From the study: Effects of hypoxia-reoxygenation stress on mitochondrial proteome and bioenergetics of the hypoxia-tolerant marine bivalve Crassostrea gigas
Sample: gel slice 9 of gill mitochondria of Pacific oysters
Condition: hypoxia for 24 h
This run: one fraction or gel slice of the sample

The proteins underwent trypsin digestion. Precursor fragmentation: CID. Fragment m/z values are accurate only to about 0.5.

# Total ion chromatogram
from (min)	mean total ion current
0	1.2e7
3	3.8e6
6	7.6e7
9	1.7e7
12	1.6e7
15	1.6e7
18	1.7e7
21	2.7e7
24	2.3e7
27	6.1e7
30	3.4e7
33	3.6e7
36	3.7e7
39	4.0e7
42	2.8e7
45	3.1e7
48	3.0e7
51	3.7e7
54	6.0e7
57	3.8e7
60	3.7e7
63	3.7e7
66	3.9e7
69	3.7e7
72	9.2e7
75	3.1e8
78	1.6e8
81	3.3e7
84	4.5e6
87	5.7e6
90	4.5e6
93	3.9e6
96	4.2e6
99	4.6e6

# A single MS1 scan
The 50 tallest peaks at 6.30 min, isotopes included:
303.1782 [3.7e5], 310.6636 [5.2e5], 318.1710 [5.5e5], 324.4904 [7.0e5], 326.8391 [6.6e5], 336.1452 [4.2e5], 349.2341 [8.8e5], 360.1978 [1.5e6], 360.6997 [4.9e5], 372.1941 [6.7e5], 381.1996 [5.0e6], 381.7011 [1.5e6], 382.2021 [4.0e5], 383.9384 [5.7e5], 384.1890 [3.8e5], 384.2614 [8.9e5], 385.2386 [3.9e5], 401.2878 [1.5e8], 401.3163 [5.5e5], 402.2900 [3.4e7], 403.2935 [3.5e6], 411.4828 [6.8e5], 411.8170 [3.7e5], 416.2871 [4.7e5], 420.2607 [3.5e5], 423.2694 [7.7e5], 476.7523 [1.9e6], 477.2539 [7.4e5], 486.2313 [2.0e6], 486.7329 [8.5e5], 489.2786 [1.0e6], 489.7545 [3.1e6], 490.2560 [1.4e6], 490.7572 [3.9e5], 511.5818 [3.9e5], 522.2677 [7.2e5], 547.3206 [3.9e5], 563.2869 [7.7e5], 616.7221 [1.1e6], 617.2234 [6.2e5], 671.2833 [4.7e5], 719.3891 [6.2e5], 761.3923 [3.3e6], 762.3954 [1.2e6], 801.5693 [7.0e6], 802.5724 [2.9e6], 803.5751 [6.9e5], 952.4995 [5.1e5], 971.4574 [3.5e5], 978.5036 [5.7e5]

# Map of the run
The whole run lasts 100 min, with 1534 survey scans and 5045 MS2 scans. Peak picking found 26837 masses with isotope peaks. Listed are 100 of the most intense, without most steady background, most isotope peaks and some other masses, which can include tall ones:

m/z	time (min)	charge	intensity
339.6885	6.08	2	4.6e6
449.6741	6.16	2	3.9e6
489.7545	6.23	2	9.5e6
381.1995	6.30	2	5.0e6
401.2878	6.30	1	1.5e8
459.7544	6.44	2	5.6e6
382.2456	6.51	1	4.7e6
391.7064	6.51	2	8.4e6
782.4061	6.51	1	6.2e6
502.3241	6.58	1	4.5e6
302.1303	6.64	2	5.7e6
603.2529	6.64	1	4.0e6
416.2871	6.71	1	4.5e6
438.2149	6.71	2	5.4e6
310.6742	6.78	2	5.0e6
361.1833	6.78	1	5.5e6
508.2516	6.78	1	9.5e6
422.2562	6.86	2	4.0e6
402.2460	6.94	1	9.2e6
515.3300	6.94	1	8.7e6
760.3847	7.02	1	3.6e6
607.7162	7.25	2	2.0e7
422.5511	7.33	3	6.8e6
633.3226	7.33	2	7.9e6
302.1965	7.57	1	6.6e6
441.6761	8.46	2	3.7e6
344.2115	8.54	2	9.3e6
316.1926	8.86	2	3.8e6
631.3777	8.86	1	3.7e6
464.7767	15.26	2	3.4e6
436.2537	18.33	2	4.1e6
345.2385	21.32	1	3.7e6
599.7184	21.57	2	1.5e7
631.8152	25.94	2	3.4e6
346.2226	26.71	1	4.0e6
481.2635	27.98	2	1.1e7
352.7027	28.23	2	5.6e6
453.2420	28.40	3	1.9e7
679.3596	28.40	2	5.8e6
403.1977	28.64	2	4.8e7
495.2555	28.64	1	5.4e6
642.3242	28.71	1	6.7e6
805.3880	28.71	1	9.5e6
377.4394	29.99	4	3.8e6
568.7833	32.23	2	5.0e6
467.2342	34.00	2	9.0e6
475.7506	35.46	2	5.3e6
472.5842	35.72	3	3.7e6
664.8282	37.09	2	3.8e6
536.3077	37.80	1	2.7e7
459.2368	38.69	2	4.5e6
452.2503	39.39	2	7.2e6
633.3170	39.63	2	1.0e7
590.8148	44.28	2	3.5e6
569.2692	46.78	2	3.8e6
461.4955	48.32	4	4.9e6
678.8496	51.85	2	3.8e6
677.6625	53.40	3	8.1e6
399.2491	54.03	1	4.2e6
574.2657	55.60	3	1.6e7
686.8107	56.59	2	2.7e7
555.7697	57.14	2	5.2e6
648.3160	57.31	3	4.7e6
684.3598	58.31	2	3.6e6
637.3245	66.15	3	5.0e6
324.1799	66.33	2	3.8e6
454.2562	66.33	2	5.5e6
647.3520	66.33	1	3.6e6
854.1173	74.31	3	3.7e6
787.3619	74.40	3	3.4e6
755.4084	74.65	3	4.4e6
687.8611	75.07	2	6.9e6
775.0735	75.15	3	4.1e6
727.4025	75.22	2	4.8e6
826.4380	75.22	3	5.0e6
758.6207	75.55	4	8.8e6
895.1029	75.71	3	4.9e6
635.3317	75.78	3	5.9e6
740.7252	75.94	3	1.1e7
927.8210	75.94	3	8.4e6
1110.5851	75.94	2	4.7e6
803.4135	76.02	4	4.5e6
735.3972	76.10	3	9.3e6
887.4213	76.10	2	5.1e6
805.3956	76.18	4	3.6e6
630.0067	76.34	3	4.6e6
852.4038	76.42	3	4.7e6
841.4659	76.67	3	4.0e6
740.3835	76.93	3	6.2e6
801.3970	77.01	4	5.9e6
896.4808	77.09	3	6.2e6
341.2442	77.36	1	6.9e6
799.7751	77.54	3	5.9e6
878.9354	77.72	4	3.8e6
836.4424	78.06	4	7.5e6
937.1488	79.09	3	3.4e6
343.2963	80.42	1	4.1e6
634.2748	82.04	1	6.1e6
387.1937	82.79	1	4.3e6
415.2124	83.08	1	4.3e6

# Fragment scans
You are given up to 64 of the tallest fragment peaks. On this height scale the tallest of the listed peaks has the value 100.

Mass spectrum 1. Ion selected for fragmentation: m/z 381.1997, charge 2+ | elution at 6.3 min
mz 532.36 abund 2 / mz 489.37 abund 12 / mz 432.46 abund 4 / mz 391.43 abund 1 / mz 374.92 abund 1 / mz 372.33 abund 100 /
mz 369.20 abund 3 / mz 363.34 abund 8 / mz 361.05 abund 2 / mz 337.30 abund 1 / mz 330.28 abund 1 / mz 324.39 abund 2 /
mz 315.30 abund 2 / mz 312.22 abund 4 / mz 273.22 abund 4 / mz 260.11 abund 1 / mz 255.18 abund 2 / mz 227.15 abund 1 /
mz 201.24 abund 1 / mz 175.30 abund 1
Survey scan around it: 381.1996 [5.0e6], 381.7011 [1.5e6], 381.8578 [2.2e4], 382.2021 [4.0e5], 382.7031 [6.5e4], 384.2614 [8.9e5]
Fragment assignments:
mz,ion
432.46,y4
489.37,y5 +G
324.39,y7²⁺ +GT
273.22,b4
312.22,b5-H2O
369.20,b6-H2O
372.33,p-H2O²⁺
Matches:
* GGGTGGSIR [0.99]

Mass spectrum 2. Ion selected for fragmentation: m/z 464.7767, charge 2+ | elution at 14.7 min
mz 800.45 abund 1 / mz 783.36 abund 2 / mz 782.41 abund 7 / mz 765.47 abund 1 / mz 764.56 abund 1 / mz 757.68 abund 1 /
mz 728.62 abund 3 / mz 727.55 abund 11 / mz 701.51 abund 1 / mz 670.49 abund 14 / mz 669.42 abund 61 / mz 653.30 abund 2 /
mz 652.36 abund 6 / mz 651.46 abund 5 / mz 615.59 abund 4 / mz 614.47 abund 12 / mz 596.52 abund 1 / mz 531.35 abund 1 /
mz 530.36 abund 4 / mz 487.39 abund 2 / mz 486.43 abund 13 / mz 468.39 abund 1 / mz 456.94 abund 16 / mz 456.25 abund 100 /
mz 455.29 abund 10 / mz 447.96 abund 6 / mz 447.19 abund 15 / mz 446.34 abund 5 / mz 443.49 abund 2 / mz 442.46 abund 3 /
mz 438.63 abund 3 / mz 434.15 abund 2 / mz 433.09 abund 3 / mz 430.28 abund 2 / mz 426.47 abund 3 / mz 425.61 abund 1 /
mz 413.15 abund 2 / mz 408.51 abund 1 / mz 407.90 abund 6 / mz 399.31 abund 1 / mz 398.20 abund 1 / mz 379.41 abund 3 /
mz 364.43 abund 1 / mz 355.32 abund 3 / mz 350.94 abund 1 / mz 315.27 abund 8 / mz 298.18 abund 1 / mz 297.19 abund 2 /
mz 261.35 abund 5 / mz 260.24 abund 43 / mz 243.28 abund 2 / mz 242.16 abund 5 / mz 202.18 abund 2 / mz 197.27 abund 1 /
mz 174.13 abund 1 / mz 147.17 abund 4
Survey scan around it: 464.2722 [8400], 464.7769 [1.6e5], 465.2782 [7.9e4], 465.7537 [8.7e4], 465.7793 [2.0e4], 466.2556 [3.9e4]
Fragment assignments:
mz,ion
147.17,y1 +K
260.24,y2 +L
486.43,y4 +PE
614.47,y5 +K
727.55,y6 +L
407.90,y7²⁺ +S
202.18,b2 +NS
315.27,b3 +L
669.42,b6 +KPE
782.41,b7 +L
242.16,y2-H2O
297.19,b3-H2O
651.46,b6-H2O
652.36,b6-NH3
456.25,p-H2O²⁺
487.39,y4+i
615.59,y5+i
653.30,b6-NH3+i
670.49,b6+i
728.62,y6+i
783.36,b7+i
Matches:
* NSLKPELK [0.98]

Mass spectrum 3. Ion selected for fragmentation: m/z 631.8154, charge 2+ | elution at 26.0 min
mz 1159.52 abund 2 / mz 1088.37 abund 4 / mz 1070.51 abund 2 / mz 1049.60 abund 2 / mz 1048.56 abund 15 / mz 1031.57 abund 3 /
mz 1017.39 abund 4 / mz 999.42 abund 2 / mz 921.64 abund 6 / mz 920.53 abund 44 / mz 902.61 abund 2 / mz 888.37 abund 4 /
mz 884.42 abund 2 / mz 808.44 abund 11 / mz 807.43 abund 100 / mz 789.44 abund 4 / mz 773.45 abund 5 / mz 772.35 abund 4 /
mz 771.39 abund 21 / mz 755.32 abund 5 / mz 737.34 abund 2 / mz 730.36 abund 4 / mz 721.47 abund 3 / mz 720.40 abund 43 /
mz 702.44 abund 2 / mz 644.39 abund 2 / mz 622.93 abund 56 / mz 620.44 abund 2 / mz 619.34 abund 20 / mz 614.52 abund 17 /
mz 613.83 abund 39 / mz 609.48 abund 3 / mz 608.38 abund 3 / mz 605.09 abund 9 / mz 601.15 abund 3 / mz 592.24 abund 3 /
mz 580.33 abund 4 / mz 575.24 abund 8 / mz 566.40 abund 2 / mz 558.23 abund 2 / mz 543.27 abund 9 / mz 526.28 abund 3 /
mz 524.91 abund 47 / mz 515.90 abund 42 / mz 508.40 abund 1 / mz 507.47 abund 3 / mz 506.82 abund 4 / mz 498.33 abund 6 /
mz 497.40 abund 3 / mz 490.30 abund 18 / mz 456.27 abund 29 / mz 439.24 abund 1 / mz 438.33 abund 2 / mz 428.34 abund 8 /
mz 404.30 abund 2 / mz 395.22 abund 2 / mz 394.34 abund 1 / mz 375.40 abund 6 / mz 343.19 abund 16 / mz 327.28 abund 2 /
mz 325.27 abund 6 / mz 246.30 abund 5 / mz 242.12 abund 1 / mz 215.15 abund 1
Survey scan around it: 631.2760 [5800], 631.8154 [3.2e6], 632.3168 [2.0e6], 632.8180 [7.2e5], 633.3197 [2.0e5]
Fragment assignments:
mz,ion
246.30,y2 +AR
375.40,y3 +E
490.30,y4 +D
619.34,y5 +E
720.40,y6 +T
807.43,y7 +S
920.53,y8 +L
1048.56,y9 +Q
524.91,y9²⁺
575.24,y10²⁺ +T
343.19,b3 +LTQ
456.27,b4 +L
543.27,b5 +S
644.39,b6 +T
773.45,b7 +E
888.37,b8 +D
789.44,y7-H2O
902.61,y8-H2O
1031.57,y9-NH3
515.90,y9-H2O²⁺
325.27,b3-H2O
438.33,b4-H2O
526.28,b5-NH3
1070.51,b10-H2O
428.34,a4
622.93,p-H2O²⁺
620.44,y5+i
721.47,y6+i
808.44,y7+i
921.64,y8+i
1049.60,y9+i
Matches:
* LTQLSTEDEAR [0.99]

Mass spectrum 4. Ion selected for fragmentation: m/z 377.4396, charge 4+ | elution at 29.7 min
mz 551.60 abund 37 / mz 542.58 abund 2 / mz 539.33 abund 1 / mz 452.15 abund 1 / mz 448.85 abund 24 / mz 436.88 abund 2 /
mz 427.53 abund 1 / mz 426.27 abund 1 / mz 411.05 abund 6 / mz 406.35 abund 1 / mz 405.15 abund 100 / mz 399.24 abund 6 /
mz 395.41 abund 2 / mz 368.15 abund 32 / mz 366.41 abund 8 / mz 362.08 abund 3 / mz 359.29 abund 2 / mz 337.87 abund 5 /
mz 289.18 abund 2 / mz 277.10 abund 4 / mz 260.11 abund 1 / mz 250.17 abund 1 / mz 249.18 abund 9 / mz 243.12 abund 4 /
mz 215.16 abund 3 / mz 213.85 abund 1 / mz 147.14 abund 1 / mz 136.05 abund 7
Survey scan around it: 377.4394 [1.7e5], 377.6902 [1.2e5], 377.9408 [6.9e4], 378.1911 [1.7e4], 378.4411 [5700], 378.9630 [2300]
Fragment assignments:
mz,ion
337.87,y5²⁺
551.60,y9²⁺
368.15,y9³⁺
411.05,y10³⁺ +E
448.85,y11³⁺ +L
277.10,b2 +YL
249.18,a2
Matches:
* YLEPSKDFTHNR [0.99]

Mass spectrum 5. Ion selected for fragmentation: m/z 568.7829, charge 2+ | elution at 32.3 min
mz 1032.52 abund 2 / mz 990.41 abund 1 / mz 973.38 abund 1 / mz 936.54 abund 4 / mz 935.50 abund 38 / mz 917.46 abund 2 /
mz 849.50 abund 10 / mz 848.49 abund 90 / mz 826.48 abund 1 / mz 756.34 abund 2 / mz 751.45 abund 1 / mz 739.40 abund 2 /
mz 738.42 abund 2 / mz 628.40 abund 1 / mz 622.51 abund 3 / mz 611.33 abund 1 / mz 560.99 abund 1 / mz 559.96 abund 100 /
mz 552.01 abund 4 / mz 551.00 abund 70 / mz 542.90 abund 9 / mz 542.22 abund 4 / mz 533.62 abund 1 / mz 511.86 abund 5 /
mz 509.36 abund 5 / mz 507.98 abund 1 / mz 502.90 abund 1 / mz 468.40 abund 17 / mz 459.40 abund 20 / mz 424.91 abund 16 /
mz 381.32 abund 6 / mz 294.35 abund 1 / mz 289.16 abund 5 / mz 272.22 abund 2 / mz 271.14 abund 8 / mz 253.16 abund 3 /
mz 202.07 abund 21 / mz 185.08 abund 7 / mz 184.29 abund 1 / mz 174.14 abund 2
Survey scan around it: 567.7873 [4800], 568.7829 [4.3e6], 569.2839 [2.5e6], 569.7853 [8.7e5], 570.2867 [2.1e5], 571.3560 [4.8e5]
Fragment assignments:
mz,ion
381.32,y3 +SFK
509.36,y4 +Q
622.51,y5 +L
848.49,y7 +PE
424.91,y7²⁺
935.50,y8 +S
468.40,y8²⁺
511.86,y9²⁺ +S
202.07,b2 +NS
289.16,b3 +S
756.34,b7
459.40,y8-H2O²⁺
185.08,b2-NH3
271.14,b3-H2O
738.42,b7-H2O
739.40,b7-NH3
174.14,a2
559.96,p-H2O²⁺
849.50,y7+i
936.54,y8+i
Matches:
* NSSPELQSFK [0.99]

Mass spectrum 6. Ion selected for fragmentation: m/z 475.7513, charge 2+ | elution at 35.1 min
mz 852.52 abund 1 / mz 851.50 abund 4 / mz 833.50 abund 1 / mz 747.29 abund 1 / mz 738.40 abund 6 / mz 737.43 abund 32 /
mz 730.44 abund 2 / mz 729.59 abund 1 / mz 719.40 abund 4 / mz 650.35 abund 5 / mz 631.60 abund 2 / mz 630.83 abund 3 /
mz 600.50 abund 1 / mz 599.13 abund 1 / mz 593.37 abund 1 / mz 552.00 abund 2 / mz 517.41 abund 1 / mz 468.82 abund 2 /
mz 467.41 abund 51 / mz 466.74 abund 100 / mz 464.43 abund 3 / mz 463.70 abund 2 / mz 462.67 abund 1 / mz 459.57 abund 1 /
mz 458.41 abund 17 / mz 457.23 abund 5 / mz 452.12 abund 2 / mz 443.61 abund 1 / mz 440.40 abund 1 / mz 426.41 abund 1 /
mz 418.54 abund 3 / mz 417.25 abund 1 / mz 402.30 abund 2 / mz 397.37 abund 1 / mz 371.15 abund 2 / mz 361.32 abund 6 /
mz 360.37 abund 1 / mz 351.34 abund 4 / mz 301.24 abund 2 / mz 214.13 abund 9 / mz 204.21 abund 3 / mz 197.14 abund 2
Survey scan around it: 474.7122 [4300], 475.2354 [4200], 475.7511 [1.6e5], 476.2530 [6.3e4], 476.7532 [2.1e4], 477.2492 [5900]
Fragment assignments:
mz,ion
204.21,y2 +GK
351.34,y3 +F
464.43,y4 +L
650.35,y6 +GE
737.43,y7 +S
851.50,y8 +N
214.13,b2 +VN
730.44,b7-NH3
466.74,p-H2O²⁺
738.40,y7+i
852.52,y8+i
Matches:
* VNSGELFGK [0.99]

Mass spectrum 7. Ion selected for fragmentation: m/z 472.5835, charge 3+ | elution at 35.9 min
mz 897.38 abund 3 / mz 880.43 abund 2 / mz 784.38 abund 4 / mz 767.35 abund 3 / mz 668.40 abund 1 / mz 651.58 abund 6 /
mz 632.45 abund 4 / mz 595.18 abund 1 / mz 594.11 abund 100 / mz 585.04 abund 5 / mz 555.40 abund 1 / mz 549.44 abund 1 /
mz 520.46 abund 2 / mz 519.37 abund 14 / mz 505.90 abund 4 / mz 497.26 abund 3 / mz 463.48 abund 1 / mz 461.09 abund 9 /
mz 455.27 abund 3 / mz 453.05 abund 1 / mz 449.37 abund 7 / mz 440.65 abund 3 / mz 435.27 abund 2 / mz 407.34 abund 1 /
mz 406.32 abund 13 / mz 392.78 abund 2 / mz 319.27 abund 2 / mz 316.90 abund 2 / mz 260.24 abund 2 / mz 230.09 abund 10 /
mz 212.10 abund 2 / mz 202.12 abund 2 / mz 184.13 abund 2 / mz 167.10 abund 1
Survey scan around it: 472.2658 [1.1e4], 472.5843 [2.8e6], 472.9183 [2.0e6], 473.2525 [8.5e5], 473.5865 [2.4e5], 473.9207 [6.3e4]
Fragment assignments:
mz,ion
319.27,y3 +TAK
406.32,y4 +S
519.37,y5 +L
632.45,y6 +L
316.90,y6²⁺
594.11,y11²⁺
651.58,y12²⁺ +D
230.09,b2 +ND
455.27,b4 +PK
784.38,b7 +AEE
897.38,b8 +L
449.37,b8²⁺
505.90,b9²⁺ +L
585.04,y11-H2O²⁺
212.10,b2-H2O
767.35,b7-NH3
880.43,b8-NH3
202.12,a2
407.34,y4+i
520.46,y5+i
Matches:
* NDPKAEELLSTAK [0.99]

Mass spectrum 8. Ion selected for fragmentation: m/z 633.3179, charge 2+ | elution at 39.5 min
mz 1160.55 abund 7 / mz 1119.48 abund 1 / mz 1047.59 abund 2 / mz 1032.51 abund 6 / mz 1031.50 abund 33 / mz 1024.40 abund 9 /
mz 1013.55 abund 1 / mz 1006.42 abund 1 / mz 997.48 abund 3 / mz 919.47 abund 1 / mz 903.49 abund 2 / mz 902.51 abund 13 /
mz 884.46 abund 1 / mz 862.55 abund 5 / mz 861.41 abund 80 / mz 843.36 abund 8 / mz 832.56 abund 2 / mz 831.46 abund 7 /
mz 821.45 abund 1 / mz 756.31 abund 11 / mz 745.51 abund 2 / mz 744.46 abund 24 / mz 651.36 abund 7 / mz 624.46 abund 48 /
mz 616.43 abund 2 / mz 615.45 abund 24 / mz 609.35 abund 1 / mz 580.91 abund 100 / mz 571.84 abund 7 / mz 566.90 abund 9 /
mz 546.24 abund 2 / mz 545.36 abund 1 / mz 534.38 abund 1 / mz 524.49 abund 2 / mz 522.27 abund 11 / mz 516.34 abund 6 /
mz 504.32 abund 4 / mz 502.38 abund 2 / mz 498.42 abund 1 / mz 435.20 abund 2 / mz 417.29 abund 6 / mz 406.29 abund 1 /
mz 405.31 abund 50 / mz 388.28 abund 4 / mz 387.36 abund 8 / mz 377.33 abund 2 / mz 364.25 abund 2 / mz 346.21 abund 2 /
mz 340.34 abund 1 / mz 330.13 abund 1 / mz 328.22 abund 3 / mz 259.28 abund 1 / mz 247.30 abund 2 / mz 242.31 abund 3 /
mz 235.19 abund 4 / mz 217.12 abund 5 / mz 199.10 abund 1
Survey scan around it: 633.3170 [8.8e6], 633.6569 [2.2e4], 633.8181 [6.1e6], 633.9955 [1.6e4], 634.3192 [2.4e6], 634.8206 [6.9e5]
Fragment assignments:
mz,ion
235.19,y2 +ES
364.25,y3 +E
435.20,y4 +A
522.27,y5 +S
651.36,y6 +E
861.41,y8 +PI
1024.40,y9 +Y
242.31,b2 +KL
405.31,b3 +Y
615.45,b5 +PI
744.46,b6 +E
831.46,b7 +S
902.51,b8 +A
1031.50,b9 +E
516.34,b9²⁺
1160.55,b10 +E
580.91,b10²⁺
217.12,y2-H2O
346.21,y3-H2O
417.29,y4-H2O
504.32,y5-H2O
843.36,y8-H2O
387.36,b3-H2O
624.46,p-H2O²⁺
406.29,b3+i
616.43,b5+i
745.51,b6+i
832.56,b7+i
862.55,y8+i
903.49,b8+i
1032.51,b9+i
Matches:
* KLYPIESAEES [0.99]

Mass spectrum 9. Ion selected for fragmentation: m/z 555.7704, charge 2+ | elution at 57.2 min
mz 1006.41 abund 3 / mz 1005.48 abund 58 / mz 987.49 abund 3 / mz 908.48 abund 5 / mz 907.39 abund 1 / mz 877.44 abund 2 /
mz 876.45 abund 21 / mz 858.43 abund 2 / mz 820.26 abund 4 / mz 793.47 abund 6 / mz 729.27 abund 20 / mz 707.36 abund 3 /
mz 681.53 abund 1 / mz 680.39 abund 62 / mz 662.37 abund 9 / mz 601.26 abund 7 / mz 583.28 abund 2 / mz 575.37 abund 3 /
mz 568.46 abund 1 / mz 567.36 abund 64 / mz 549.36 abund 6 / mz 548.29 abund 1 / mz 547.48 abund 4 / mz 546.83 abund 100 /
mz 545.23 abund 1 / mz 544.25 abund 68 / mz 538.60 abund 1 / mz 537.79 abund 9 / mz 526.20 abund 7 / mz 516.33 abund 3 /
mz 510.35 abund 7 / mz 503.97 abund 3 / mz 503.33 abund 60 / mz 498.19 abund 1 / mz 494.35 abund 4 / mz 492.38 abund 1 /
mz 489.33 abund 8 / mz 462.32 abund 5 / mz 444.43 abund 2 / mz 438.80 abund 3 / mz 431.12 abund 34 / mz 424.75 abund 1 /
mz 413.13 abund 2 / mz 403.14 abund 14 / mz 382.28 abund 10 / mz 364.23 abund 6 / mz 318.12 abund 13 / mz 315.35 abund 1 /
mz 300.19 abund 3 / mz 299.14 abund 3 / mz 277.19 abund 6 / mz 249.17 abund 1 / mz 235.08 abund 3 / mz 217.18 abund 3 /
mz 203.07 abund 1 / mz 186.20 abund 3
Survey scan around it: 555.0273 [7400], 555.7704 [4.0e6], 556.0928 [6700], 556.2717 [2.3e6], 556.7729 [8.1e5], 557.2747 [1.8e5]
Fragment assignments:
mz,ion
235.08,y2 +ES
382.28,y3 +F
510.35,y4 +K
567.36,y5 +G
680.39,y6 +L
793.47,y7 +I
908.48,y8 +D
203.07,b2 +DS
318.12,b3 +D
431.12,b4 +I
544.25,b5 +L
601.26,b6 +G
729.27,b7 +K
876.45,b8 +F
1005.48,b9 +E
503.33,b9²⁺
217.18,y2-H2O
364.23,y3-H2O
549.36,y5-H2O
662.37,y6-H2O
300.19,b3-H2O
413.13,b4-H2O
526.20,b5-H2O
583.28,b6-H2O
858.43,b8-H2O
987.49,b9-H2O
403.14,a4
516.33,a5
546.83,p-H2O²⁺
545.23,b5+i
568.46,y5+i
681.53,y6+i
877.44,b8+i
1006.41,b9+i
Matches:
* DSDILGKFES [0.99]

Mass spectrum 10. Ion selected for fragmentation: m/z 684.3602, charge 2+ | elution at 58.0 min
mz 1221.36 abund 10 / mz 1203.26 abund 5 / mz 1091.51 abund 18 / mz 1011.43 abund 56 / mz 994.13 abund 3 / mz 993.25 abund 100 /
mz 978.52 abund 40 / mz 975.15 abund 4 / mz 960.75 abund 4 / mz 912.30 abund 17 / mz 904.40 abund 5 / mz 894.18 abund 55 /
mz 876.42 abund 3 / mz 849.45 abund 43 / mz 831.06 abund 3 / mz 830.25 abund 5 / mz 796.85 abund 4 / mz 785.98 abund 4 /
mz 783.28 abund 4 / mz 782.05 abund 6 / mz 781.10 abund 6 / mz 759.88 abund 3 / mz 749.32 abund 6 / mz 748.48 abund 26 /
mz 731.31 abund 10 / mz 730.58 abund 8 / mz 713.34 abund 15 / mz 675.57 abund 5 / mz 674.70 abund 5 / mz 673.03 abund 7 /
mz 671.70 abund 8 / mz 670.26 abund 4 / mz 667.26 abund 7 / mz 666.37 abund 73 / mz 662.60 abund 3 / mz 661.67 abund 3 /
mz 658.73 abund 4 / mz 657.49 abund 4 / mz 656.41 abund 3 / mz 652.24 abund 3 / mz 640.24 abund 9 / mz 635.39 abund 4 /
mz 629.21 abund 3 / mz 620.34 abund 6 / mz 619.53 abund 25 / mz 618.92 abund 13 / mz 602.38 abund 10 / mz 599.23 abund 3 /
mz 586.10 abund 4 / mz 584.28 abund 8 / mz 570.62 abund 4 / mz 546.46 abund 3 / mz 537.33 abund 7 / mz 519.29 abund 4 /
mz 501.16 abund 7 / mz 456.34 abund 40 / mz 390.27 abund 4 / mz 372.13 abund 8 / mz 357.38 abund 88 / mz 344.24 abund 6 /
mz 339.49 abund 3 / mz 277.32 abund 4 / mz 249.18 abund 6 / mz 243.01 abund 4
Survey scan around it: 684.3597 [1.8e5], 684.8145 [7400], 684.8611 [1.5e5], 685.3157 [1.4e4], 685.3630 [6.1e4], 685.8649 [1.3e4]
Fragment assignments:
mz,ion
357.38,y3 +PIK
456.34,y4 +V
619.53,y5 +Y
748.48,y6 +E
849.45,y7 +T
978.52,y8 +E
1091.51,y9 +I
390.27,b3 +EFI
519.29,b4 +E
912.30,b7 +TEY
1011.43,b8 +V
1221.36,b10 +PI
730.58,y6-H2O
372.13,b3-H2O
501.16,b4-H2O
249.18,a2
602.38,y5-NH3 or b5-H2O
731.31,b6-H2O or y6-NH3
Matches:
* EFIETEYVPIK [0.99]

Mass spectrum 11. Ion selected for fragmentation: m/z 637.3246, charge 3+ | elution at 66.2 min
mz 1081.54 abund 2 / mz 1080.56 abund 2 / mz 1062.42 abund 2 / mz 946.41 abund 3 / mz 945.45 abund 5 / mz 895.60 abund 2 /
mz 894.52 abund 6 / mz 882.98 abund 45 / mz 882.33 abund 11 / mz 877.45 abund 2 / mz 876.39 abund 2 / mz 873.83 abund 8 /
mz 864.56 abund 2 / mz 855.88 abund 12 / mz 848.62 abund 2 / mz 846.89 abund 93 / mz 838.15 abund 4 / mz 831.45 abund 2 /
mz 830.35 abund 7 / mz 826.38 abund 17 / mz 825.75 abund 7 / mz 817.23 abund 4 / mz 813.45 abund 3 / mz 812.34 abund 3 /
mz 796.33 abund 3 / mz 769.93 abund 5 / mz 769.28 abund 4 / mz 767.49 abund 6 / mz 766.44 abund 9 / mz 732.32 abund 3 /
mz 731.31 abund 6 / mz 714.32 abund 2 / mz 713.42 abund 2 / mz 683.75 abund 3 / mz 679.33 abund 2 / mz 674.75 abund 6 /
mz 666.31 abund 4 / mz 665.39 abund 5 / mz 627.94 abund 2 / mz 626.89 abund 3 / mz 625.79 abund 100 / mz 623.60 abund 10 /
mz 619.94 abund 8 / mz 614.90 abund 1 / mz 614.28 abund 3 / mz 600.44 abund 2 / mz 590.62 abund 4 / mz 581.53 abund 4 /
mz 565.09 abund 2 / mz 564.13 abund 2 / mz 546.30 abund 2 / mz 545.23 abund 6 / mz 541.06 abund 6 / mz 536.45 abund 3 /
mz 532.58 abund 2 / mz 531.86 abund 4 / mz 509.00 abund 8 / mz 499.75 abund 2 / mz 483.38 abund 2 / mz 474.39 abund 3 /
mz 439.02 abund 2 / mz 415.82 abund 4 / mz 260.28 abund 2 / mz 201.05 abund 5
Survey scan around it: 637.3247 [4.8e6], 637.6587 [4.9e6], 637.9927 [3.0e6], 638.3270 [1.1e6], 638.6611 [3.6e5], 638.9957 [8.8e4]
Fragment assignments:
mz,ion
260.28,y2 +IK
536.45,y4 +YL
665.39,y5 +E
766.44,y6 +T
894.52,y7 +Q
1080.56,y9 +DA
855.88,y14²⁺
201.05,b2 +TV
545.23,b5 +TNE
731.31,b6 +W
830.35,b7 +V
945.45,b8 +D
509.00,b9²⁺ +A
623.60,b11²⁺ +QT
826.38,b14²⁺ +EYL
882.33,b15²⁺ +I
812.34,b7-H2O
813.45,b7-NH3
614.28,b11-H2O²⁺
846.89,y14-H2O²⁺ or y14-NH3²⁺
873.83,b15-H2O²⁺ or b15-NH3²⁺
546.30,b5+i
732.32,b6+i
831.45,b7+i
895.60,y7+i
946.41,b8+i
1081.54,y9+i
Matches:
* TVTNEWVDAQTEYLIK [0.99]

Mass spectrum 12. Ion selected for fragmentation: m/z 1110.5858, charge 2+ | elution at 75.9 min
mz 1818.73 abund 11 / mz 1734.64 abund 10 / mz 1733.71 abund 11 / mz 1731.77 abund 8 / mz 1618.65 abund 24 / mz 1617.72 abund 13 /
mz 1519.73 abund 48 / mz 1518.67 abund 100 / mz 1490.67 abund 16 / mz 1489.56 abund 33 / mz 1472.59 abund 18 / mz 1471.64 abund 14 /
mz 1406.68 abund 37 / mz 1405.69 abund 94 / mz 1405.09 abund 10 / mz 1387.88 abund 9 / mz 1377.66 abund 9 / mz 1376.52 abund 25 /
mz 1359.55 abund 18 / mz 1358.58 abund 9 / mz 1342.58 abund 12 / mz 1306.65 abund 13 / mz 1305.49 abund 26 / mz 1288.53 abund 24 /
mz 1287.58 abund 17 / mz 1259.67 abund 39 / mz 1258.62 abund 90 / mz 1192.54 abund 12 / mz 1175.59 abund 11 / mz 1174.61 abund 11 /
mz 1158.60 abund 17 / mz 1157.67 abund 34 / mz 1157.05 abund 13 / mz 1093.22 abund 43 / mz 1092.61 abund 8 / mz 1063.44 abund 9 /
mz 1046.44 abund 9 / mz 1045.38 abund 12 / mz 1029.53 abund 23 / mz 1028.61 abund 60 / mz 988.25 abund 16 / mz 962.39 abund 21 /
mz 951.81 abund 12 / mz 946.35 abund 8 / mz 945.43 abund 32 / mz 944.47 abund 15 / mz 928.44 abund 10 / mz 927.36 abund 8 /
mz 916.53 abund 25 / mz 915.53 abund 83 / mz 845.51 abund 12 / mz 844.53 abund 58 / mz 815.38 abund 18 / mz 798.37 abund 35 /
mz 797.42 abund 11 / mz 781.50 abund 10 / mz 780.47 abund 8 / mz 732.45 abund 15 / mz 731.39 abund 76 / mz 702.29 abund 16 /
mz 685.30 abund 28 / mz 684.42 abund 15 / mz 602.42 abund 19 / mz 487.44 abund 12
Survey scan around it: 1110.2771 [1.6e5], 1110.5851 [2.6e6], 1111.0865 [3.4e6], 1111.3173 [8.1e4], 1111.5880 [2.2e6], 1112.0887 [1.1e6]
Fragment assignments:
mz,ion
487.44,y4
602.42,y5 +D
731.39,y6 +E
844.53,y7 +I
915.53,y8 +A
1028.61,y9 +I
1157.67,y10 +E
1258.62,y11 +T
1405.69,y12 +F
1518.67,y13 +L
1617.72,y14 +V
1731.77,y15 +N
1818.73,y16 +S
702.29,b6
815.38,b7 +L
962.39,b8 +F
1063.44,b9 +T
1192.54,b10 +E
1305.49,b11 +I
1376.52,b12 +A
1489.56,b13 +I
1618.65,b14 +E
1733.71,b15 +D
684.42,b6-H2O
685.30,b6-NH3
797.42,b7-H2O
798.37,b7-NH3
944.47,b8-H2O
945.43,b8-NH3
1045.38,b9-H2O
1174.61,b10-H2O
1175.59,b10-NH3
1287.58,b11-H2O
1288.53,b11-NH3
1358.58,b12-H2O
1359.55,b12-NH3
1471.64,b13-H2O
1472.59,b13-NH3
732.45,y6+i
845.51,y7+i
916.53,y8+i
946.35,b8-NH3+i
1029.53,y9+i
1158.60,y10+i
1259.67,y11+i
1306.65,b11+i
1377.66,b12+i
1406.68,y12+i
1490.67,b13+i
1519.73,y13+i
1734.64,b15+i
Matches:
* WNTSNVLFTEIAIEDQLVK [0.99]

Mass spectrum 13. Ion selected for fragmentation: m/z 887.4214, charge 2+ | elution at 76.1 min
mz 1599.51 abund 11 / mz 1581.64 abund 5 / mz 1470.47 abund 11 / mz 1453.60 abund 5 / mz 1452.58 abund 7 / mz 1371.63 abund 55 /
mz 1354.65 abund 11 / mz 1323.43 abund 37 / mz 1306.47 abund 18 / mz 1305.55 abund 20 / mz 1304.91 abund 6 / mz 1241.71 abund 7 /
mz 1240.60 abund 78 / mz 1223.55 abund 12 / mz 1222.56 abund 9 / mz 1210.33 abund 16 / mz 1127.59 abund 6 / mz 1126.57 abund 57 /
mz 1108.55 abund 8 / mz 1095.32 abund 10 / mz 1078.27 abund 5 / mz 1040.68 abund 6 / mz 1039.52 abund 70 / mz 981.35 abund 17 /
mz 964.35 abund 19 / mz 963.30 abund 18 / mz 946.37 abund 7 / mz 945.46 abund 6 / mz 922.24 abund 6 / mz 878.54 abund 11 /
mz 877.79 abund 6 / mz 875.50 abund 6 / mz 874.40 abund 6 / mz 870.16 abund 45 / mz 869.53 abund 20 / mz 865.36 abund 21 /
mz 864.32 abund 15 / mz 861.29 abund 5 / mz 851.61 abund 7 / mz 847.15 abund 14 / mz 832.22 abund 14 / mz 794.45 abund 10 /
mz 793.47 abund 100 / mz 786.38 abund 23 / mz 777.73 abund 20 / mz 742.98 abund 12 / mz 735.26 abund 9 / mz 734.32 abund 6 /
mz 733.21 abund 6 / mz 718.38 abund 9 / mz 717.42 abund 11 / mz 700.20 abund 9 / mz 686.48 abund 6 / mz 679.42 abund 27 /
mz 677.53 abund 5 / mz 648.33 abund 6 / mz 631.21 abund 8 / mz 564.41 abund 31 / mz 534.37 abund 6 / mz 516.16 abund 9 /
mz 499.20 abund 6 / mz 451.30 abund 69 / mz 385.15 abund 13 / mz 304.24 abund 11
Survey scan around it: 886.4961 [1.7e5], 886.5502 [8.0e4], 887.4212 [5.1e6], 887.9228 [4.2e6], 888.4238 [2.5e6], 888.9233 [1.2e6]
Fragment assignments:
mz,ion
304.24,y2 +ER
451.30,y3 +F
564.41,y4 +I
679.42,y5 +D
793.47,y6 +N
1039.52,y8 +FV
1126.57,y9 +S
1240.60,y10 +N
1371.63,y11 +M
686.48,y11²⁺
742.98,y12²⁺ +I
786.38,y13²⁺ +S
534.37,b5
648.33,b6 +N
735.26,b7 +S
981.35,b9 +FV
1095.32,b10 +N
1210.33,b11 +D
1323.43,b12 +I
1470.47,b13 +F
1599.51,b14 +E
874.40,y7-H2O
875.50,y7-NH3
1108.55,y9-H2O
1222.56,y10-H2O
1223.55,y10-NH3
1354.65,y11-NH3
677.53,y11-H2O²⁺
385.15,b4-H2O
516.16,b5-H2O
631.21,b6-NH3
717.42,b7-H2O
864.32,b8-H2O
865.36,b8-NH3
963.30,b9-H2O
964.35,b9-NH3
1305.55,b12-H2O
1452.58,b13-H2O
1581.64,b14-H2O
878.54,p-H2O²⁺
794.45,y6+i
1040.68,y8+i
1127.59,y9+i
1241.71,y10+i
1306.47,b12-H2O+i
Matches:
* AMSIMNSFVNDIFER [0.99]

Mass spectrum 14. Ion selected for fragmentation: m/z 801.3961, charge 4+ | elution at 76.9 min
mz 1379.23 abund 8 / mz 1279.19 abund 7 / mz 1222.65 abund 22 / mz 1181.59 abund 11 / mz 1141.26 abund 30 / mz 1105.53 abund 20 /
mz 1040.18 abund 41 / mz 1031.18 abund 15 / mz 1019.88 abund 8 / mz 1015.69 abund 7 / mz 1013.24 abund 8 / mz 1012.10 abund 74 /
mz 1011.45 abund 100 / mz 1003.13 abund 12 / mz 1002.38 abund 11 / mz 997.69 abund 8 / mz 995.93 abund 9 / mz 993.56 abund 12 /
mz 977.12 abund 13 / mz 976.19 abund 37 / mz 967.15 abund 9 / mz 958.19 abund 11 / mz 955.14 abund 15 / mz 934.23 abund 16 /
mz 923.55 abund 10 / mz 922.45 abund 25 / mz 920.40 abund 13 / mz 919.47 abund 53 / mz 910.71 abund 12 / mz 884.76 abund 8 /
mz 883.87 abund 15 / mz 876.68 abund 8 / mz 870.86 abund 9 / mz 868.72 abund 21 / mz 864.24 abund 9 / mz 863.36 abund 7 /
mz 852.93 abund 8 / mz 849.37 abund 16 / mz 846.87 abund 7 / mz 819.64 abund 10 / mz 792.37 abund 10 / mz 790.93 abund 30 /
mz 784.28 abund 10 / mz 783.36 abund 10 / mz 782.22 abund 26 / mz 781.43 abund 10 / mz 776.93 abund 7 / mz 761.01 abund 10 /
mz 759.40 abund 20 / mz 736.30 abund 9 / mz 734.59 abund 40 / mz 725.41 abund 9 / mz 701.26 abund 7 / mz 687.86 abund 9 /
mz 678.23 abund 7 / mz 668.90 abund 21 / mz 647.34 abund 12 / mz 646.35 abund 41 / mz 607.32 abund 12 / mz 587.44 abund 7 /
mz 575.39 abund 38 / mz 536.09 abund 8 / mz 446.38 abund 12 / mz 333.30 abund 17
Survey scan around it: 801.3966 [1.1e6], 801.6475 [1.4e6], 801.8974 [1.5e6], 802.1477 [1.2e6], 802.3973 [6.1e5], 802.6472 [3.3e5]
Fragment assignments:
mz,ion
333.30,y3 +DAK
446.38,y4 +L
575.39,y5 +E
646.35,y6 +A
759.40,y7 +L
922.45,y8 +Y
993.56,y9 +A
1181.59,y11 +GM
868.72,y17²⁺
934.23,y18²⁺ +M
1015.69,y19²⁺ +Y
997.69,y28³⁺
587.44,b11²⁺
668.90,b12²⁺ +Y
734.59,b13²⁺ +M
790.93,b14²⁺ +I
819.64,b15²⁺ +G
883.87,b16²⁺ +E
919.47,b17²⁺ +A
976.19,b18²⁺ +I
1011.45,b19²⁺ +A
1040.18,b20²⁺ +G
1105.53,b21²⁺ +M
1141.26,b22²⁺ +A
1222.65,b23²⁺ +Y
1279.19,b24²⁺ +L
1379.23,b26²⁺ +AE
967.15,b18-H2O²⁺
1031.18,b20-H2O²⁺
647.34,y6+i
923.55,y8+i
Matches:
* VLTEAGTKEDEYMIGEAIAGMAYLAELDAK [0.99]

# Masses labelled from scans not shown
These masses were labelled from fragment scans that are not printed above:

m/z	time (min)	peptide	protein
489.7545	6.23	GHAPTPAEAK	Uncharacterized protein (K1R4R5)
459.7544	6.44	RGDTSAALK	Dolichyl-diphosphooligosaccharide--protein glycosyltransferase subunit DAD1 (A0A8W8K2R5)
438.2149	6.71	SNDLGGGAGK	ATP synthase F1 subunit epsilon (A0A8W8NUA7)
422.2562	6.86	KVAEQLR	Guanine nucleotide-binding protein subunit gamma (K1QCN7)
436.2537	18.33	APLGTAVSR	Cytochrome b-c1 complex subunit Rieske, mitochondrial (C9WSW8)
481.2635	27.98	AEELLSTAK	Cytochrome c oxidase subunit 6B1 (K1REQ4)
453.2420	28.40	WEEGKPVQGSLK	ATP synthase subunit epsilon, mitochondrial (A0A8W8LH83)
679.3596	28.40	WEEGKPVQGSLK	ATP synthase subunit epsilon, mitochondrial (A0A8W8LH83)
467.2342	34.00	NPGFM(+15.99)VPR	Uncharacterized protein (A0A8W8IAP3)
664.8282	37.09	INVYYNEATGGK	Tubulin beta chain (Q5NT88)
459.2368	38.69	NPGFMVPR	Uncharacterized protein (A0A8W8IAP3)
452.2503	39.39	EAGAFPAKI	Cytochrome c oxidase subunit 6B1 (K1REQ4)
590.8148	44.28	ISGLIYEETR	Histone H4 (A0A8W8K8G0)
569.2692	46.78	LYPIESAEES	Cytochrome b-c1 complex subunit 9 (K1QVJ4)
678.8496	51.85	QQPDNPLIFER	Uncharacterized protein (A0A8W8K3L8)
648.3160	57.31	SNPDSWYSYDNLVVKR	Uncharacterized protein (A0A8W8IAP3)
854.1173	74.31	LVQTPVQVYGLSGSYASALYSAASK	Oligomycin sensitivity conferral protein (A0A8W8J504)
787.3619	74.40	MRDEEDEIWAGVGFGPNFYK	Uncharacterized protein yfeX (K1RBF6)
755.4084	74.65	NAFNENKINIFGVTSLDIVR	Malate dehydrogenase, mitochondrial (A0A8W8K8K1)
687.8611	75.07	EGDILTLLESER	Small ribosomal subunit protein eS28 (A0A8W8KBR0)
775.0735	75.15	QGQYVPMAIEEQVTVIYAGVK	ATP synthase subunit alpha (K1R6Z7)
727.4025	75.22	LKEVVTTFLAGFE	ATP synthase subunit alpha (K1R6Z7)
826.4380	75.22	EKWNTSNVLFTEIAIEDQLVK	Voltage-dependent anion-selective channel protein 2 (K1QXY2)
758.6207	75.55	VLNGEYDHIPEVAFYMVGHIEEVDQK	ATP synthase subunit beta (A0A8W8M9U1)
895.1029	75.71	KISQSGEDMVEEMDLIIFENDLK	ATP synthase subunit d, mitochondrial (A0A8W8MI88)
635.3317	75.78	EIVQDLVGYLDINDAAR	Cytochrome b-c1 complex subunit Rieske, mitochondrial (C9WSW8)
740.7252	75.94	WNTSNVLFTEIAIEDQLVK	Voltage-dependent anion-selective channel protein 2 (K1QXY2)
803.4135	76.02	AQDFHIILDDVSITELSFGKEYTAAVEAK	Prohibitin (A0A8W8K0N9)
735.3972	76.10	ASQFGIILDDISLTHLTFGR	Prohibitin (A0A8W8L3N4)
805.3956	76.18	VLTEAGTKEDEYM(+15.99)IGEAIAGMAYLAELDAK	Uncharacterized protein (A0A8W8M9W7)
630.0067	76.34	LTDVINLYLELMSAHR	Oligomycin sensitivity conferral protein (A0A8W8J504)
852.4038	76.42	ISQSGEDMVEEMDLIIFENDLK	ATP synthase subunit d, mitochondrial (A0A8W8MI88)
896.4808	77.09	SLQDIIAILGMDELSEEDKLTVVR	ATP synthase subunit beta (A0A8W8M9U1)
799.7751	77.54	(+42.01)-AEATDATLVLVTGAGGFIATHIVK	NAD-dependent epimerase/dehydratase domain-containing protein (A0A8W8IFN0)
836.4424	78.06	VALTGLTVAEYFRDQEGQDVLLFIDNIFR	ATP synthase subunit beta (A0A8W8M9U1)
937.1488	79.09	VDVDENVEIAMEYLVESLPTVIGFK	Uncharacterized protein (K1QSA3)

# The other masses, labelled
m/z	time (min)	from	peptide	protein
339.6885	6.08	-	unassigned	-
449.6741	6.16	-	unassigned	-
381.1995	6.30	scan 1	GGGTGGSIR	ATP synthase F1 subunit epsilon (A0A8W8NUA7)
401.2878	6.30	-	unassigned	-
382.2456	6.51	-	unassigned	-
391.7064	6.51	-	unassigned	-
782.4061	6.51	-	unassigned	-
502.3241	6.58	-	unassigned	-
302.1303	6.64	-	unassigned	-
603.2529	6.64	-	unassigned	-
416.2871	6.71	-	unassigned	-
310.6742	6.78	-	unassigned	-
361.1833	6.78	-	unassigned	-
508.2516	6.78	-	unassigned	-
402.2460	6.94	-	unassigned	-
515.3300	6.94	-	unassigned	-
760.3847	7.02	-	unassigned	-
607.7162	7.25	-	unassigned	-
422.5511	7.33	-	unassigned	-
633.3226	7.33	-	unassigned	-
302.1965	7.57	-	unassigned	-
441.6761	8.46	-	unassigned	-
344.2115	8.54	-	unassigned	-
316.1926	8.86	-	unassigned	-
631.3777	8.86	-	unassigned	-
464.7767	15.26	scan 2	NSLKPELK	ATP synthase subunit epsilon, mitochondrial (A0A8W8LH83)
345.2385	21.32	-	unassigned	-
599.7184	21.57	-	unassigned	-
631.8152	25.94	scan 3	LTQLSTEDEAR	Mitochondrial import inner membrane translocase subunit (A0A8W8KG19)
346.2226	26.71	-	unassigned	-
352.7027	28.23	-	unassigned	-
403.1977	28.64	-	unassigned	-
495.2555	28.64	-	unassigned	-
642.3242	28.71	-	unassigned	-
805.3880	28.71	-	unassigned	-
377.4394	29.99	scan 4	YLEPSKDFTHNR	Uncharacterized protein (A0A8W8IAP3)
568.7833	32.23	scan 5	NSSPELQSFK	Cytochrome b-c1 complex subunit Rieske, mitochondrial (C9WSW8)
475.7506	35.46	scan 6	VNSGELFGK	Peroxiredoxin-5 (K1R7F8)
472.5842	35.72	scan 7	NDPKAEELLSTAK	Cytochrome c oxidase subunit 6B1 (K1REQ4)
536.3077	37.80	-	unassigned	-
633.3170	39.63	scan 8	KLYPIESAEES	Cytochrome b-c1 complex subunit 9 (K1QVJ4)
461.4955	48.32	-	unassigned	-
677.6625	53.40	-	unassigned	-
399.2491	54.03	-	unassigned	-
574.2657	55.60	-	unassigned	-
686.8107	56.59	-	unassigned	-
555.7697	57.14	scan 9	DSDILGKFES	10 kDa heat shock protein, mitochondrial (A0A8W8MC84)
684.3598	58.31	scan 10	EFIETEYVPIK	NADH dehydrogenase [ubiquinone] 1 alpha subcomplex subunit 2 (A0A8W8LC85)
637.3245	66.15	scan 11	TVTNEWVDAQTEYLIK	Cytochrome c oxidase subunit 4 (A0A8W8JWL7)
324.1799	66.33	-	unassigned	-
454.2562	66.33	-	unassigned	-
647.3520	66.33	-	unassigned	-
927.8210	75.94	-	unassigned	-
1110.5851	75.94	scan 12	WNTSNVLFTEIAIEDQLVK	Voltage-dependent anion-selective channel protein 2 (K1QXY2)
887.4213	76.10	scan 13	AMSIMNSFVNDIFER	Histone H2B (K1R2K6)
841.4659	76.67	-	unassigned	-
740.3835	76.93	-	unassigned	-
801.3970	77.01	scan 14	VLTEAGTKEDEYMIGEAIAGMAYLAELDAK	Uncharacterized protein (A0A8W8M9W7)
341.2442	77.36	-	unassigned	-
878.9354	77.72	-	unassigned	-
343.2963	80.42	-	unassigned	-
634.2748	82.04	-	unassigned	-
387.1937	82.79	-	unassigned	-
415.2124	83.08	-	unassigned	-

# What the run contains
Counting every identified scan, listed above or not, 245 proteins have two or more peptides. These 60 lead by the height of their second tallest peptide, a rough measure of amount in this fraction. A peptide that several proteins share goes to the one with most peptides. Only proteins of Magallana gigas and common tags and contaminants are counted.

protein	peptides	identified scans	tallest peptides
ATP synthase subunit beta (A0A8W8M9U1, Magallana gigas)	15	41	8.8e6 7.5e6 6.2e6
Cytochrome c oxidase subunit 6B1 (CGI_10012919, K1REQ4, Magallana gigas)	9	32	1.1e7 7.2e6 3.7e6
10 kDa heat shock protein, mitochondrial (A0A8W8MC84, Magallana gigas)	12	44	5.5e6 5.2e6 2.7e6
Voltage-dependent anion-selective channel protein 2 (CGI_10008722, K1QXY2, Magallana gigas)	21	99	1.1e7 5.0e6 1.8e6
ATP synthase F1 subunit epsilon (A0A8W8NUA7, Magallana gigas)	13	25	5.4e6 5.0e6 2.1e6
Cytochrome b-c1 complex subunit Rieske, mitochondrial (C9WSW8, Magallana gigas)	11	25	5.9e6 5.0e6 4.1e6
Uncharacterized protein (A0A8W8IAP3, Magallana gigas)	9	29	9.0e6 4.7e6 3.8e6
ATP synthase subunit d, mitochondrial (A0A8W8MI88, Magallana gigas)	7	12	4.9e6 4.7e6 3.0e5
ATP synthase subunit alpha (CGI_10024501, K1R6Z7, Magallana gigas)	15	20	4.8e6 4.1e6 8.8e5
Cytochrome b-c1 complex subunit 9 (CGI_10008752, K1QVJ4, Magallana gigas)	4	10	1.0e7 3.8e6 2.7e6
Oligomycin sensitivity conferral protein (A0A8W8J504, Magallana gigas)	10	17	4.6e6 3.7e6 1.4e6
ATP synthase subunit epsilon, mitochondrial (A0A8W8LH83, Magallana gigas)	6	15	1.9e7 3.4e6 1.8e6
Ubiquitin-ribosomal protein eS31 fusion protein (J7FBH7, Magallana gigas)	10	59	3.9e6 3.3e6 6.8e5
Histone H4 (A0A8W8K8G0, Magallana gigas)	10	25	3.5e6 3.3e6 2.9e6
Uncharacterized protein (CGI_10010194, K1QSA3, Magallana gigas)	7	17	3.4e6 2.9e6 1.4e6
Cytochrome b-c1 complex subunit 8 (A0A8W8MVG7, Magallana gigas)	9	24	8.1e6 2.8e6 1.6e6
Peroxiredoxin-5 (CGI_10027917, K1R7F8, Magallana gigas)	7	36	5.3e6 2.7e6 3.5e5
Uncharacterized protein (CGI_10005411, K1R4R5, Magallana gigas)	7	33	9.5e6 2.7e6 2.0e6
Guanine nucleotide-binding protein subunit gamma (CGI_10015431, K1QCN7, Magallana gigas)	9	23	4.0e6 2.7e6 1.9e6
Tubulin beta chain (Q5NT88, Magallana gigas)	12	32	3.8e6 2.3e6 1.7e6
Glutaredoxin-related protein 5, mitochondrial (A0A8W8HXS3, Magallana gigas)	3	14	2.6e6 2.3e6 2.1e6
Uncharacterized protein yfeX (CGI_10018053, K1RBF6, Magallana gigas)	11	18	3.4e6 2.2e6 8.6e5
Cytochrome c oxidase subunit 5A, mitochondrial (CGI_10015197, K1PVD7, Magallana gigas)	7	15	2.4e6 2.2e6 1.8e6
Small ribosomal subunit protein eS28 (A0A8W8KBR0, Magallana gigas)	7	15	6.9e6 2.2e6 1.0e6
Uncharacterized protein (A0A8W8M9S3, Magallana gigas)	2	3	3.2e6 2.1e6
Dynein light chain roadblock (CGI_10017923, K1QQC1, Magallana gigas)	5	8	2.5e6 2.0e6 1.4e6
CutA-like protein (CGI_10012900, K1PHI7, Magallana gigas)	8	15	2.4e6 1.8e6 1.1e6
NADH dehydrogenase [ubiquinone] 1 alpha subcomplex subunit 2 (A0A8W8LC85, Magallana gigas)	6	14	3.6e6 1.8e6 1.7e6
ATP synthase F(0) complex subunit e, mitochondrial (CGI_10028023, K1REP0, Magallana gigas)	9	18	3.2e6 1.7e6 1.0e6
Fatty acid-binding protein, brain (CGI_10011204, K1QPM9, Magallana gigas)	7	17	1.9e6 1.7e6 1.2e6
Dynein light chain (CGI_10020305, K1R3A7, Magallana gigas)	6	14	3.6e6 1.7e6 1.3e6
Cytochrome c oxidase subunit 4 (A0A8W8JWL7, Magallana gigas)	6	15	5.0e6 1.6e6 1.2e6
Uncharacterized protein (A0A8W8K3S2, Magallana gigas)	10	25	1.8e6 1.5e6 1.2e6
Tubulin alpha chain (A0A8W8MF40, Magallana gigas)	11	17	2.3e6 1.2e6 6.0e5
Uncharacterized protein (A0A8W8J810, Magallana gigas)	7	13	1.3e6 1.2e6 4.6e5
Cofilin (CGI_10027462, K1PYB0, Magallana gigas)	3	4	3.1e6 1.2e6 2.4e5
Uncharacterized protein (A0A8W8K3L8, Magallana gigas)	4	19	3.8e6 1.1e6 3.9e5
Uncharacterized protein (A0A8W8M457, Magallana gigas)	6	8	1.2e6 1.1e6 5.8e5
Sulfhydryl light chain (A0A8W8I9X7, Magallana gigas)	6	13	1.3e6 1.0e6 9.8e5
Histone H2B (CGI_10008057, K1R2K6, Magallana gigas)	5	10	5.1e6 1.0e6 1.4e5
Citrate synthase (A0A8W8MWR9, Magallana gigas)	7	8	2.2e6 1.0e6 5.6e5
ADP/ATP translocase (CGI_10025401, K1R0Y9, Magallana gigas)	10	20	1.4e6 9.9e5 3.3e5
Mitochondrial import inner membrane translocase subunit (CGI_10011086, K1RCL2, Magallana gigas)	7	20	1.8e6 9.8e5 9.3e5
Complex 1 LYR protein domain-containing protein (A0A8W8K7J8, Magallana gigas)	4	6	1.4e6 9.6e5 5.8e5
Plasminogen receptor (KT) (A0A8W8L3S3, Magallana gigas)	2	3	1.2e6 9.4e5
Cytochrome c domain-containing protein (A0A8W8MEF6, Magallana gigas)	10	26	1.1e6 9.2e5 7.6e5
Keratin, type II cytoskeletal 1 (KRT1, P04264, Homo sapiens), a common contaminant	18	22	2.0e6 9.2e5 5.3e5
Ras-related protein Rab-7a (CGI_10001648, K1PZ08, Magallana gigas)	8	15	1.7e6 8.7e5 6.4e5
40S ribosomal protein S21 (A0A8W8JJ07, Magallana gigas)	7	15	1.2e6 8.1e5 4.1e5
EF-hand domain-containing protein (A0A8W8L284, Magallana gigas)	4	8	9.4e5 7.9e5 4.1e5
Cholecystokinin receptor (CGI_10019611, K1PWJ3, Magallana gigas)	6	13	1.4e6 7.7e5 1.4e5
Mitochondrial import inner membrane translocase subunit (A0A8W8KG19, Magallana gigas)	7	19	3.4e6 7.6e5 6.2e5
F-ATPase gamma subunit (A0A8W8LM86, Magallana gigas)	4	7	2.6e6 7.6e5 3.8e5
Actin (O17320, Magallana gigas)	15	23	8.7e5 7.5e5 6.6e5
Alpha-N-acetylglucosaminidase (A0A8W8IWM4, Magallana gigas)	5	7	1.4e6 7.5e5 3.1e5
Histone H3 (CGI_10008055, K1Q9K6, Magallana gigas)	3	5	8.7e5 7.3e5 1.8e5
Dolichyl-diphosphooligosaccharide--protein glycosyltransferase subunit DAD1 (A0A8W8K2R5, Magallana gigas)	7	11	5.6e6 7.1e5 4.5e5
Barrier-to-autointegration factor-like protein (CGI_10000082, K1PG58, Magallana gigas)	2	4	7.0e5 6.9e5
Acyl carrier protein (A0A8W8J9R2, Magallana gigas)	5	8	1.4e6 6.8e5 2.6e5
Succinate-semialdehyde dehydrogenase, mitochondrial (CGI_10008392, K1PV02, Magallana gigas)	7	8	3.2e6 6.6e5 2.4e5